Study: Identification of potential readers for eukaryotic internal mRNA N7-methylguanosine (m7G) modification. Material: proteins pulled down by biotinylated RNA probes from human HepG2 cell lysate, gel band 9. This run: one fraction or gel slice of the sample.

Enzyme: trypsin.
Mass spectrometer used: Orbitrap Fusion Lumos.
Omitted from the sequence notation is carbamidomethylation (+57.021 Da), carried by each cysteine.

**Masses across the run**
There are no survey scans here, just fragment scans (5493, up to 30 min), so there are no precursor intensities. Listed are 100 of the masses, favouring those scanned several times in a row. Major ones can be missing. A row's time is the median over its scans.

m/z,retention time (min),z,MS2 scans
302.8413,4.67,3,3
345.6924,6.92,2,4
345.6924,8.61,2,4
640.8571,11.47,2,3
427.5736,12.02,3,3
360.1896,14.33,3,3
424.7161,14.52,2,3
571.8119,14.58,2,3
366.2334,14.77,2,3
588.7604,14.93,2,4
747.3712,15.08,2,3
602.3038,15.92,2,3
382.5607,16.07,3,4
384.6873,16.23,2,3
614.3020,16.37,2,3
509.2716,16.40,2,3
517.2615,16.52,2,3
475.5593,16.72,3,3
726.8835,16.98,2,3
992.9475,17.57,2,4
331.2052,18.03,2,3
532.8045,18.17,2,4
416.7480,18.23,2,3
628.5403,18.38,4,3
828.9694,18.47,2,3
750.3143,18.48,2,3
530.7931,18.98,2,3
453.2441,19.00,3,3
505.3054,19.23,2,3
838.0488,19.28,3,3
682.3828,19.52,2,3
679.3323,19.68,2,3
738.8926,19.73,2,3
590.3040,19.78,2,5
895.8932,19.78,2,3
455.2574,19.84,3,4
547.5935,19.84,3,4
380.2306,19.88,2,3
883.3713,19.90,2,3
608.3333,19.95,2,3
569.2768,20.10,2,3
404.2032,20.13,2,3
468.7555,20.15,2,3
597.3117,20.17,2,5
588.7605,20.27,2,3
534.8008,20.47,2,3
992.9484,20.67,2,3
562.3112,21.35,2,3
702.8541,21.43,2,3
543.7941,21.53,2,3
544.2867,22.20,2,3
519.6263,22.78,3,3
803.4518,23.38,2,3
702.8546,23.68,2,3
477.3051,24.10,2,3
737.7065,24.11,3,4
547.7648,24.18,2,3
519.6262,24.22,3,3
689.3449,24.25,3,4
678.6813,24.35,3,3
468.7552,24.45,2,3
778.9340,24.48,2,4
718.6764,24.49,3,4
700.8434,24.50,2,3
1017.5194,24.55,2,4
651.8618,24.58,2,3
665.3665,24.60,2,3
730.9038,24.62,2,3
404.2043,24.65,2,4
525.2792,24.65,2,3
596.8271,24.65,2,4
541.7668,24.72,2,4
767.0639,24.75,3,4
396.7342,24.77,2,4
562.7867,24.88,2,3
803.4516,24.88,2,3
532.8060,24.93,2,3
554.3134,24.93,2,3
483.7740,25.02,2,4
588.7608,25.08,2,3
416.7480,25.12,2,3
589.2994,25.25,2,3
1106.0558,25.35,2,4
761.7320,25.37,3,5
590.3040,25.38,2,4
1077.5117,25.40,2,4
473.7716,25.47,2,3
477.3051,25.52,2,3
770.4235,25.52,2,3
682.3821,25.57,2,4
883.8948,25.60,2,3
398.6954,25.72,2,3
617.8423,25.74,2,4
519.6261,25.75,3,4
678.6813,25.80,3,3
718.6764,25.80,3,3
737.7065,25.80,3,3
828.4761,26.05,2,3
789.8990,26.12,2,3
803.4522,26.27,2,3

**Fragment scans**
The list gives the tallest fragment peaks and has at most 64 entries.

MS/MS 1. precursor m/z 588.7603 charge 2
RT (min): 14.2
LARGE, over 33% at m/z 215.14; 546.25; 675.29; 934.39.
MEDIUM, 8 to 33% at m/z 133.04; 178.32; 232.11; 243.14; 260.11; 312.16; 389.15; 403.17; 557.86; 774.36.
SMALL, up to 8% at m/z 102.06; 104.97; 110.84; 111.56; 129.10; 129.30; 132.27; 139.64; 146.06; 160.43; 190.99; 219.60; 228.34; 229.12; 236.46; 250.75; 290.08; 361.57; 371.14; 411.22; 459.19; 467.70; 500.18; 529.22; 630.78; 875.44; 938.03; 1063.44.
Match: LECVEPNCR (99%)
Assignments: 102.06 imm(E), 133.04 imm(C(cam)), 215.14 a2, 229.12 int VE, 232.11 int CV-CO, 243.14 b2, 260.11 int CV, 290.08 int EC, 371.14 int ECV-H2O, 389.15 int ECV, 403.17 b3, 467.70 y7++, 529.22 y4-NH3, 546.25 y4, 675.29 y5, 774.36 y6, 934.39 y7, 1063.44 y8

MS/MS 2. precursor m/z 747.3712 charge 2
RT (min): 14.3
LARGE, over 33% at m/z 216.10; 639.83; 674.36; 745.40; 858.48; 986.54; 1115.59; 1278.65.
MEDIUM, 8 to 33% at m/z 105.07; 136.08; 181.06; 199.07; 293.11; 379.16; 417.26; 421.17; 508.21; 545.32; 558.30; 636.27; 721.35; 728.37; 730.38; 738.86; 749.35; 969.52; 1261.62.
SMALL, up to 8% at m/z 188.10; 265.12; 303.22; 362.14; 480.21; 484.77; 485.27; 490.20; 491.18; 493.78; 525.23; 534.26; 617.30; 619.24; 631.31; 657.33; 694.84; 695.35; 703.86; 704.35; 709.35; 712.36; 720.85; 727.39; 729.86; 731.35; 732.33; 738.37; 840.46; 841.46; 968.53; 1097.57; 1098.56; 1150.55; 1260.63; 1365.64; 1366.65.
Match: SQYEQLAEQNRK (99%)
Assignments: 136.08 imm(Y), 188.10 a2, 199.07 b2-NH3, 216.10 b2, 265.12 int YE-CO, 293.11 int YE, 303.22 y2, 362.14 b3-NH3, 379.16 b3, 417.26 y3, 421.17 int QYE, 480.21 a4, 484.77 y8-H2O++, 485.27 y8-NH3++, 490.20 b4-H2O, 491.18 b4-NH3, 493.78 y8++, 508.21 b4, 534.26 int YEQL, 545.32 y4, 558.30 y9++, 619.24 b5-NH3, 631.31 y10-NH3++, 636.27 b5, 639.83 y10++, 657.33 y5-NH3, 674.36 y5, 695.35 y11-NH3++, 703.86 y11++, 721.35 a6, 727.39 y6-H2O, 728.37 y6-NH3, 731.35 b6-H2O, 732.33 b6-NH3, 738.37 precursor-H2O++, 738.86 precursor-NH3++, 745.40 y6, 749.35 b6, 841.46 y7-NH3, 858.48 y7, 968.53 y8-H2O, 969.52 y8-NH3, 986.54 y8, 1097.57 y9-H2O, 1098.56 y9-NH3, 1115.59 y9, 1261.62 y10-NH3, 1278.65 y10

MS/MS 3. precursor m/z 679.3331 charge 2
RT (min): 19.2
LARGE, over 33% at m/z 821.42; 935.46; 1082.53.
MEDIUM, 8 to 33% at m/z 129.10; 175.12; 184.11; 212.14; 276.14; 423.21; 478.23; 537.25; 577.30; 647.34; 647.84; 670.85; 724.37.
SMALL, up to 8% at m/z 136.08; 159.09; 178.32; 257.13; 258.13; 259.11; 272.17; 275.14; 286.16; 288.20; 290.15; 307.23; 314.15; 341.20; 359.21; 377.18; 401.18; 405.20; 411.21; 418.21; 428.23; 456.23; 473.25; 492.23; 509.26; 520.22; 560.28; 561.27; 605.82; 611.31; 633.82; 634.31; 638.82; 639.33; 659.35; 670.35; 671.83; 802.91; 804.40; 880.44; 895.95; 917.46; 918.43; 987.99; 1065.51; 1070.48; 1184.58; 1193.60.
Match: M(+15.99)KFNPFVTSDR (99%)
Assignments: 175.12 y1, 212.14 b2-CH4SO, 258.13 b2-H2O, 259.11 b2-NH3, 276.14 b2, 290.15 y2, 359.21 b3-CH4SO, 377.18 y3, 405.20 b3-H2O, 411.21 y7++, 423.21 b3, 473.25 b4-CH4SO, 478.23 y4, 509.26 a4, 520.22 b4-NH3, 537.25 b4, 577.30 y5, 605.82 y10++, 647.34 precursor-CH4SO++, 647.84 precursor-CH4SO++ iso1, 724.37 y6, 804.40 y7-NH3, 821.42 y7, 880.44 b7, 917.46 y8-H2O, 918.43 y8-NH3, 935.46 y8, 1065.51 y9-NH3, 1082.53 y9, 1193.60 y10-NH3

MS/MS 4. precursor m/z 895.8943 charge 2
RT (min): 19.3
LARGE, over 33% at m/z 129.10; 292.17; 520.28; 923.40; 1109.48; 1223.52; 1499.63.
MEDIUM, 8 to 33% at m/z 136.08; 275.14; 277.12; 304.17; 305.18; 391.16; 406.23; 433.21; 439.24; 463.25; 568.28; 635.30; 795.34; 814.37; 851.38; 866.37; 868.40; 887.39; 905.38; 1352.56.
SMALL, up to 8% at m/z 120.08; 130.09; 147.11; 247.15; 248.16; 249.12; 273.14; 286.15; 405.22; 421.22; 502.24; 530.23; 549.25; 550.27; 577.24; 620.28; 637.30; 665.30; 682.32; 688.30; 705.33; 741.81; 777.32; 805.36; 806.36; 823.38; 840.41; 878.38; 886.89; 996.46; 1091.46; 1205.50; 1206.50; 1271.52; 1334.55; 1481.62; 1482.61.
Match: YKFENWGACDGGTGTK (99%)
Assignments: 120.08 imm(F), 129.10 y1-H2O, 130.09 y1-NH3, 136.08 imm(Y), 147.11 y1, 248.16 y2, 249.12 int FE-CO, 275.14 b2-NH3, 277.12 int FE, 292.17 b2, 305.18 y3, 391.16 int FEN, 405.22 int KFE, 406.23 y4, 421.22 b3-H2O, 439.24 b3, 463.25 y5, 520.28 y6, 550.27 b4-H2O, 568.28 b4, 577.24 int FENW, 635.30 y7, 665.30 b5-NH3, 682.32 b5, 741.81 y14-NH3++, 795.34 y8, 805.36 y15-H2O++, 814.37 y15++, 840.41 a6, 851.38 b6-NH3, 866.37 y9, 868.40 b6, 886.89 precursor-H2O++, 887.39 precursor-NH3++, 905.38 y10-H2O, 923.40 y10, 996.46 b8, 1091.46 y11-H2O, 1109.48 y11, 1205.50 y12-H2O, 1206.50 y12-NH3, 1223.52 y12, 1271.52 b10, 1334.55 y13-H2O, 1352.56 y13, 1481.62 y14-H2O, 1482.61 y14-NH3, 1499.63 y14

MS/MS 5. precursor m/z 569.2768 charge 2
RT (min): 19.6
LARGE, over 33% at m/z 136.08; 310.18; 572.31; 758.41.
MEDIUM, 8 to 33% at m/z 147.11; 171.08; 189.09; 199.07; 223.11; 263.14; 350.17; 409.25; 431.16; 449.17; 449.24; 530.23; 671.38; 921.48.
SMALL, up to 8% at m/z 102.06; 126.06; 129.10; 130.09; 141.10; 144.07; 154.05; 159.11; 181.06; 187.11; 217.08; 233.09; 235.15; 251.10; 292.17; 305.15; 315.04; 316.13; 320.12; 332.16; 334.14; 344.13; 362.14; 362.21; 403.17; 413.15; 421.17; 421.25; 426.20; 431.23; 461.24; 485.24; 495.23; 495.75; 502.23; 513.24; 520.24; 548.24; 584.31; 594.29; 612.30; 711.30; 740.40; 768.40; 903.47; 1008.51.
Match: ESYSVYVYK (99%)
Assignments: 102.06 a1, 129.10 y1-H2O, 130.09 y1-NH3, 136.08 imm(Y), 147.11 y1, 159.11 int SV-CO, 187.11 int SV, 189.09 a2, 199.07 b2-H2O, 217.08 b2, 223.11 int SY-CO, 233.09 int SY-H2O, 235.15 int VY-CO, 251.10 int SY, 263.14 int VY, 292.17 y2-H2O, 310.18 y2, 332.16 int YSV-H2O, 350.17 int YSV, 362.14 b3-H2O, 362.21 int VYV, 409.25 y3, 426.20 int YVY, 449.17 b4-H2O, 449.24 int SVYV, 461.24 y7++, 495.75 y8-H2O++, 513.24 int YSVY, 548.24 b5-H2O, 572.31 y4, 671.38 y5, 711.30 b6-H2O, 740.40 y6-H2O, 758.41 y6, 903.47 y7-H2O, 921.48 y7, 1008.51 y8

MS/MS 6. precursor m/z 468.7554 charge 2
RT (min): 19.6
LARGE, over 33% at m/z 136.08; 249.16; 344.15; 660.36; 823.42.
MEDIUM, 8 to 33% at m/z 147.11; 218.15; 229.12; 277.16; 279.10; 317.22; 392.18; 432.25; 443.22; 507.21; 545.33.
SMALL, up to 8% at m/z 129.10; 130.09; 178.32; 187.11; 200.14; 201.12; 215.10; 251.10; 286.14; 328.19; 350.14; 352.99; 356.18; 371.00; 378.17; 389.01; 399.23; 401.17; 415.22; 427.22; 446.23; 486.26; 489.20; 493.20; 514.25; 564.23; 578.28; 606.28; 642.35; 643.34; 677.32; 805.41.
Match: LYDIDVAK (99%)
Assignments: 129.10 y1-H2O, 130.09 y1-NH3, 136.08 imm(Y), 147.11 y1, 187.11 int DV-CO, 200.14 y2-H2O, 201.12 y2-NH3, 215.10 int DV, 218.15 y2, 229.12 int DI, 249.16 a2, 251.10 int YD-CO, 277.16 b2, 279.10 int YD, 286.14 int DVA, 317.22 y3, 328.19 int IDV, 344.15 int DID, 392.18 b3, 399.23 int IDVA, 415.22 y4-NH3, 432.25 y4, 443.22 int DIDV, 507.21 int YDID, 545.33 y5, 642.35 y6-H2O, 643.34 y6-NH3, 660.36 y6, 805.41 y7-H2O, 823.42 y7

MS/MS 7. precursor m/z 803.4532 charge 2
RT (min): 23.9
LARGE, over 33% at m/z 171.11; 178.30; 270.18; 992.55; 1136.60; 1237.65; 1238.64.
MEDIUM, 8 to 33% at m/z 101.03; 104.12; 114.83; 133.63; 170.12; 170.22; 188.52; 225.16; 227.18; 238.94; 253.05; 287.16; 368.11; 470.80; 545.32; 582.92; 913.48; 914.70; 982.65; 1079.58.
Match: VAVVTGSTSGIGFAIAR (90%)
Assignments: 171.11 b2, 270.18 b3, 992.55 y10, 1079.58 y11, 1136.60 y12, 1237.65 y13

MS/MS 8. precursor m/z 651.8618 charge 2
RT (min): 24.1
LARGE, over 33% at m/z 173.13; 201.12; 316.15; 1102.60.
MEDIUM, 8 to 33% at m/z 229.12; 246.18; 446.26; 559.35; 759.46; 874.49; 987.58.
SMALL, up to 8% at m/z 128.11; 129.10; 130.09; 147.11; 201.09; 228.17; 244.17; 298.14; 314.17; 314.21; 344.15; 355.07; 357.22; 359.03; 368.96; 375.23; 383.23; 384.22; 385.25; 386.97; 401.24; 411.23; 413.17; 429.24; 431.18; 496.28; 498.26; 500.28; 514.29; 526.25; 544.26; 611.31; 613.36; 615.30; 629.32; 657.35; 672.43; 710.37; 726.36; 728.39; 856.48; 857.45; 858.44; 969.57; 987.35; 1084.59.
Match: SLDLDSIIAEVK (99%)
Assignments: 129.10 y1-H2O, 130.09 y1-NH3, 147.11 y1, 173.13 a2, 201.09 int AE, 201.12 b2, 228.17 y2-H2O, 229.12 int LD, 246.18 y2, 298.14 b3-H2O, 314.17 int IAE, 314.21 int SII, 316.15 b3, 344.15 int DLD, 357.22 y3-H2O, 375.23 y3, 385.25 int SIIA, 401.24 a4, 411.23 b4-H2O, 429.24 b4, 431.18 int DLDS, 446.26 y4, 526.25 b5-H2O, 544.26 b5, 559.35 y5, 672.43 y6, 759.46 y7, 856.48 y8-H2O, 874.49 y8, 969.57 y9-H2O, 987.58 y9, 1084.59 y10-H2O, 1102.60 y10

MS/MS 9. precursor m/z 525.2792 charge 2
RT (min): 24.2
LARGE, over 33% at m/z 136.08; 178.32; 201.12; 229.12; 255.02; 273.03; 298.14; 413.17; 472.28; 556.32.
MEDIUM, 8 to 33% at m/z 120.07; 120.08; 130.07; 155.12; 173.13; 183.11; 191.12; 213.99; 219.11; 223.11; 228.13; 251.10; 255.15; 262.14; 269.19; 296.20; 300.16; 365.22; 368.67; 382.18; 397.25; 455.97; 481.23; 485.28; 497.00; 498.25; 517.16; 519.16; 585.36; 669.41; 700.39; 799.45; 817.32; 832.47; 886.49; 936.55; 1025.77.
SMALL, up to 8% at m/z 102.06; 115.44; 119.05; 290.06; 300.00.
Match: YSVDIPLDK (99%)
Assignments: 136.08 imm(Y), 223.11 a2, 251.10 b2, 262.14 y2, 472.28 y4, 585.36 y5, 700.39 y6, 799.45 y7, 886.49 y8

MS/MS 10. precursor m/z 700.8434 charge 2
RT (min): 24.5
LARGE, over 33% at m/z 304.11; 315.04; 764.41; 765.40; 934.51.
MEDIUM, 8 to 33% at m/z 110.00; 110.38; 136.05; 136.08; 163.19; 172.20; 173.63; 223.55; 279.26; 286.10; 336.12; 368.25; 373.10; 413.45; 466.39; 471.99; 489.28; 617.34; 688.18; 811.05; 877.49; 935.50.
Match: STDYGIFQINSR (99%)
Assignments: 136.08 imm(Y), 286.10 b3-H2O, 304.11 b3, 336.12 int DYG, 489.28 y4, 617.34 y5, 764.41 y6, 877.49 y7, 934.51 y8

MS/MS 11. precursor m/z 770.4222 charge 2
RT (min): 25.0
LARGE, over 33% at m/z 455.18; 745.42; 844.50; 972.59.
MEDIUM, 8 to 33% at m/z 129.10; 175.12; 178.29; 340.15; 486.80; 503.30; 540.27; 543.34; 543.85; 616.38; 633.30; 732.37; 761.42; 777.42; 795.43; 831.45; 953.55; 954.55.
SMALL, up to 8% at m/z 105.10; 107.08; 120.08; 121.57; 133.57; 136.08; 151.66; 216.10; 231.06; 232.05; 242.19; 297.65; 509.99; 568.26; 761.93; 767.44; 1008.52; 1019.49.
Match: (-17.03)-QLDDLKVELSQLR (99%)
Assignments: 175.12 y1, 216.10 int SQ, 231.06 int DD, 242.19 int LK, 340.15 b3, 455.18 b4, 486.80 y8++, 503.30 y4, 540.27 a5, 543.34 y9++, 543.85 y9++ iso1, 568.26 b5, 616.38 y5, 745.42 y6, 761.42 precursor-H2O++, 767.44 a7, 777.42 b7-H2O, 795.43 b7, 844.50 y7, 972.59 y8

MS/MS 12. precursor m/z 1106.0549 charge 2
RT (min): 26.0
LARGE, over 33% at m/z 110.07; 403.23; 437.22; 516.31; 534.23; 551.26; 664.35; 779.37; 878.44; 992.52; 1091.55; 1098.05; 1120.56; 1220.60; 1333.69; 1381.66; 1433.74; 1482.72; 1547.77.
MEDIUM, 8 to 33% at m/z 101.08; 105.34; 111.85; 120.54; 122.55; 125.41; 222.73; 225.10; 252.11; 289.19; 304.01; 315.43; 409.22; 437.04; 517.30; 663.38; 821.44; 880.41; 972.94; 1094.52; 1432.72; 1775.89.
Match: LGEHNIDVLEGNEQFINAAK (99%)
Assignments: 110.07 imm(H), 252.11 int HN, 289.19 y3, 403.23 y4, 409.22 a4, 437.22 b4, 516.31 y5, 534.23 b5-NH3, 551.26 b5, 663.38 y6, 664.35 b6, 779.37 b7, 878.44 b8, 1091.55 y10, 1120.56 b10, 1220.60 y11, 1333.69 y12, 1432.72 y13, 1547.77 y14

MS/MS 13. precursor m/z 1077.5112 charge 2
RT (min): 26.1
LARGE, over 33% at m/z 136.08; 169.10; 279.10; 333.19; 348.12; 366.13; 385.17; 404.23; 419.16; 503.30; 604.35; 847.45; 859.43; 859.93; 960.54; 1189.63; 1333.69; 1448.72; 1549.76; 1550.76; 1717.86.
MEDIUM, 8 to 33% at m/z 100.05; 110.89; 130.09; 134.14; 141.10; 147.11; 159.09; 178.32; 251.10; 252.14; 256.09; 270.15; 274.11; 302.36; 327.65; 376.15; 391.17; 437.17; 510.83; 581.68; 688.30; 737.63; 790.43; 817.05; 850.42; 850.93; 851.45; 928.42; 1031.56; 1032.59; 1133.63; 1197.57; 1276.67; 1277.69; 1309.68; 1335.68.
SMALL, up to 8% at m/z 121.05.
Match: YDSAPATDGSGTALGWTVAWK (99%)
Assignments: 130.09 y1-NH3, 136.08 imm(Y), 141.10 int AP-CO, 147.11 y1, 159.09 imm(W), 169.10 int AP, 251.10 a2, 252.14 int PAT-H2O, 256.09 int DSA-H2O, 270.15 int PAT, 274.11 int DSA, 279.10 b2, 333.19 y2, 348.12 b3-H2O, 366.13 b3, 385.17 int PATD, 404.23 y3, 419.16 b4-H2O, 437.17 b4, 503.30 y4, 604.35 y5, 688.30 b7-H2O, 790.43 y6, 847.45 y7, 850.42 y17-H2O++, 850.93 y17-NH3++, 859.43 y17++, 859.93 y17++ iso1, 960.54 y8, 1031.56 y9, 1189.63 y11, 1276.67 y12, 1333.69 y13, 1448.72 y14, 1549.76 y15, 1550.76 y15 iso1, 1717.86 y17

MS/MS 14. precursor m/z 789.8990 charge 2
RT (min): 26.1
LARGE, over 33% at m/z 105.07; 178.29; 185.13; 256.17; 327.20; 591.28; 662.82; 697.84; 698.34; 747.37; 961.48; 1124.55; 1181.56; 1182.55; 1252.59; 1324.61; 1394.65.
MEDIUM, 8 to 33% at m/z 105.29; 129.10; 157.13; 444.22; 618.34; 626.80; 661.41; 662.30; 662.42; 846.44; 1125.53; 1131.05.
Match: ALAAAGYDVEKNNSR (99%)
Assignments: 157.13 a2, 185.13 b2, 256.17 b3, 327.20 b4, 591.28 y10++, 618.34 y5, 626.80 y11++, 697.84 y13++, 698.34 y13++ iso1, 747.37 y6, 846.44 y7, 961.48 b10, 1124.55 y9, 1181.56 y10, 1252.59 y11, 1394.65 y13

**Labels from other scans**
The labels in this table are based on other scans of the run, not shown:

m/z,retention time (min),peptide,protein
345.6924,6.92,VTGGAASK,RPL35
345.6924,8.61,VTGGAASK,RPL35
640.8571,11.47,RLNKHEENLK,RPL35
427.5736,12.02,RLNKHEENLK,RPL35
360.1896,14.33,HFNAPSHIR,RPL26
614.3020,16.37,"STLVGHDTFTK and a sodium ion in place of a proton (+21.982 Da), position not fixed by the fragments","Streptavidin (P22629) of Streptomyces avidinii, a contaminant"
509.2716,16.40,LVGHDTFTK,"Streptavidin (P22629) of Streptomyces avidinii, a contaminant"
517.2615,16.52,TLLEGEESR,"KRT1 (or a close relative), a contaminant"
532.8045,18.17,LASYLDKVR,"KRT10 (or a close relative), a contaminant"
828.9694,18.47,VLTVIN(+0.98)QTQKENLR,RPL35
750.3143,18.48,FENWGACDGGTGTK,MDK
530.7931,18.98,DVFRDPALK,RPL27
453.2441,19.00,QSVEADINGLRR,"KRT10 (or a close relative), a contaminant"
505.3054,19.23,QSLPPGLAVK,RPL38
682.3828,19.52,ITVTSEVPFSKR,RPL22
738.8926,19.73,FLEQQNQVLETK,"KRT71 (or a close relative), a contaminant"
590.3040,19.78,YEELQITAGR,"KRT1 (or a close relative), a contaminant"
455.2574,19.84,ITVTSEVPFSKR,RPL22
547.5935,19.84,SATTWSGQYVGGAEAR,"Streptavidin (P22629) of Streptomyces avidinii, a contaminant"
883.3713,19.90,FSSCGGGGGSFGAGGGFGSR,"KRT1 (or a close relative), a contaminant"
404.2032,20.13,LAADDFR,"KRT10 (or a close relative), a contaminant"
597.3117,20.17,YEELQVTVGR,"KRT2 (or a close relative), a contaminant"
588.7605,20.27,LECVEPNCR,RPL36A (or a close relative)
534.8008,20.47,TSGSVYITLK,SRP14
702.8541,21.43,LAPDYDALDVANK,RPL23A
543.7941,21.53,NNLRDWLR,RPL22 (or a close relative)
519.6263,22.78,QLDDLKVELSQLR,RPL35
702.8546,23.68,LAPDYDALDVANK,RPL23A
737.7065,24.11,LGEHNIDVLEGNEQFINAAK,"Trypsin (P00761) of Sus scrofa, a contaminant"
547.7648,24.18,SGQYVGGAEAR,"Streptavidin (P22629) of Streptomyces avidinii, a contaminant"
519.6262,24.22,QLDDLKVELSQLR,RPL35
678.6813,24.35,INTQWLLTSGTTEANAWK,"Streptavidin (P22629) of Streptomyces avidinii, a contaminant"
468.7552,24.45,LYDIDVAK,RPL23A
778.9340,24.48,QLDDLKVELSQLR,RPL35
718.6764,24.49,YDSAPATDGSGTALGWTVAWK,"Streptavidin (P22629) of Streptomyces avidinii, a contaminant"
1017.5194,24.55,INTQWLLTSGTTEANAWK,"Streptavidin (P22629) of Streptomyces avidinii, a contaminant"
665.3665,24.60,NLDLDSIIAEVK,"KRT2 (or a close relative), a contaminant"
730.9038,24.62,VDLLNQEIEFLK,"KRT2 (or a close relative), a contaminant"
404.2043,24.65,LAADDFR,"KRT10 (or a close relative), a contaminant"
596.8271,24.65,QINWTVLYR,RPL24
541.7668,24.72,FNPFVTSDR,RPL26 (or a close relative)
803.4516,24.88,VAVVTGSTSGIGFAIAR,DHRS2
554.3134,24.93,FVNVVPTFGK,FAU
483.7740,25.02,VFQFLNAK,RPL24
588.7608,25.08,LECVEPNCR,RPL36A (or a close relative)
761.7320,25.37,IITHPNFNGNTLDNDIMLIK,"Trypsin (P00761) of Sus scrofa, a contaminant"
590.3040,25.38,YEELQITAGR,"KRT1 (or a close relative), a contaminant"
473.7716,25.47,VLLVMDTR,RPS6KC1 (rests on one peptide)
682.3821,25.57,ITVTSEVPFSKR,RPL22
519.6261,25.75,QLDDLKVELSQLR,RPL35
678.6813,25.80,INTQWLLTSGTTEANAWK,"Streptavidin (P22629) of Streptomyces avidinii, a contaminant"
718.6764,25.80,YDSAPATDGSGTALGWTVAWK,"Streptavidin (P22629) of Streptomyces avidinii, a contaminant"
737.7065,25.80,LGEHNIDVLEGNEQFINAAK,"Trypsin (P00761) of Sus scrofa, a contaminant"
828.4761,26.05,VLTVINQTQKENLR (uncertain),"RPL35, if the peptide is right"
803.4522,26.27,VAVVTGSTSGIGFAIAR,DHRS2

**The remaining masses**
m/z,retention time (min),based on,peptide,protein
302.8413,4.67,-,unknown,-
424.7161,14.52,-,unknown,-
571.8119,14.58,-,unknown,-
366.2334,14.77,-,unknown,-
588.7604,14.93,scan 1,LECVEPNCR,RPL36A (or a close relative)
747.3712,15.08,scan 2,SQYEQLAEQNRK,"KRT10 (or a close relative), a contaminant"
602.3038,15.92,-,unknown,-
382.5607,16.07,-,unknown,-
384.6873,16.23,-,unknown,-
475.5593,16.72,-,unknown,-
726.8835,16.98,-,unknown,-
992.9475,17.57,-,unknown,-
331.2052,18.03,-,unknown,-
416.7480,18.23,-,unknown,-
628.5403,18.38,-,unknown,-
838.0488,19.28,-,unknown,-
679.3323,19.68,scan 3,M(+15.99)KFNPFVTSDR,RPL26 (or a close relative)
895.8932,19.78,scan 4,YKFENWGACDGGTGTK,MDK
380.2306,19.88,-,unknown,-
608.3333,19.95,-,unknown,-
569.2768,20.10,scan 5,ESYSVYVYK,H2BC5 (or a close relative)
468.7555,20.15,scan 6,LYDIDVAK,RPL23A
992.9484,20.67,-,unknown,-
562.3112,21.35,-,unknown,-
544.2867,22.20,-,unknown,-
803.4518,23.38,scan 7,VAVVTGSTSGIGFAIAR,DHRS2
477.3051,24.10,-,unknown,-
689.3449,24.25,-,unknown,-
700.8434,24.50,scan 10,STDYGIFQINSR,LYZ
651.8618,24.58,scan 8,SLDLDSIIAEVK,"KRT1 (or a close relative), a contaminant"
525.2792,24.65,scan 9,YSVDIPLDK,RPL27
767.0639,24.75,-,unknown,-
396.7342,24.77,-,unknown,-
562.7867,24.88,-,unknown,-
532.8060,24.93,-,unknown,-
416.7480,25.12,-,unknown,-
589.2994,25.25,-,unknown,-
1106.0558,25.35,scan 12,LGEHNIDVLEGNEQFINAAK,"Trypsin (P00761) of Sus scrofa, a contaminant"
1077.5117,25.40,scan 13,YDSAPATDGSGTALGWTVAWK,"Streptavidin (P22629) of Streptomyces avidinii, a contaminant"
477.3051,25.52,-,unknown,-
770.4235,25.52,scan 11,(-17.03)-QLDDLKVELSQLR,RPL35
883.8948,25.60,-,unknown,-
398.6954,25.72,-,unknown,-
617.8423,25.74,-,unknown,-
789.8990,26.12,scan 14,ALAAAGYDVEKNNSR,H1-2 (or a close relative)

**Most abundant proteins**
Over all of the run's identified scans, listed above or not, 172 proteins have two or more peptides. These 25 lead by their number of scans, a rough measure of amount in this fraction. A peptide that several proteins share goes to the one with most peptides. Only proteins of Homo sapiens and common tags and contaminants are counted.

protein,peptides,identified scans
"Streptavidin (P22629, Streptomyces avidinii), a common contaminant",27,181
"Keratin, type II cytoskeletal 1 (KRT1, P04264), a common contaminant",46,116
"Large ribosomal subunit protein uL29 (RPL35, P42766)",18,116
"Keratin, type I cytoskeletal 10 (KRT10, P13645), a common contaminant",41,102
"Trypsin (P00761, Sus scrofa), a common contaminant",11,85
"Keratin, type II cytoskeletal 2 epidermal (KRT2, P35908), a common contaminant",47,79
"Large ribosomal subunit protein uL23 (RPL23A, P62750)",20,71
"Lactotransferrin (LTF, P02788)",44,61
"Midkine (MDK, P21741)",15,56
"Large ribosomal subunit protein eL22 (RPL22, P35268)",19,51
"Large ribosomal subunit protein eL27 (RPL27, P61353)",13,50
"Large ribosomal subunit protein uL24 (RPL26, P61254)",17,49
"Histone H1.2 (H1-2, P16403)",11,43
"Large ribosomal subunit protein uL15 (RPL27A, P46776)",14,39
"Keratin, type I cytoskeletal 9 (KRT9, P35527), a common contaminant",23,36
"Dehydrogenase/reductase SDR family member 2, mitochondrial (DHRS2, Q13268)",14,36
"Large ribosomal subunit protein eL42 (RPL36A, P83881)",15,35
"Keratin, type I cytoskeletal 14 (KRT14, P02533), a common contaminant",23,34
"Albumin (ALB, P02768)",29,32
"Keratin, type II cytoskeletal 5 (KRT5, P13647), a common contaminant",25,31
"Large ribosomal subunit protein eL32 (RPL32, P62910)",13,30
"Large ribosomal subunit protein eL24 (RPL24, P83731)",11,30
"Keratin, type I cytoskeletal 13 (KRT13, P13646), a common contaminant",21,29
"Desmoplakin (DSP, P15924)",28,28
"Keratin, type II cytoskeletal 6A (KRT6A, P02538), a common contaminant",21,28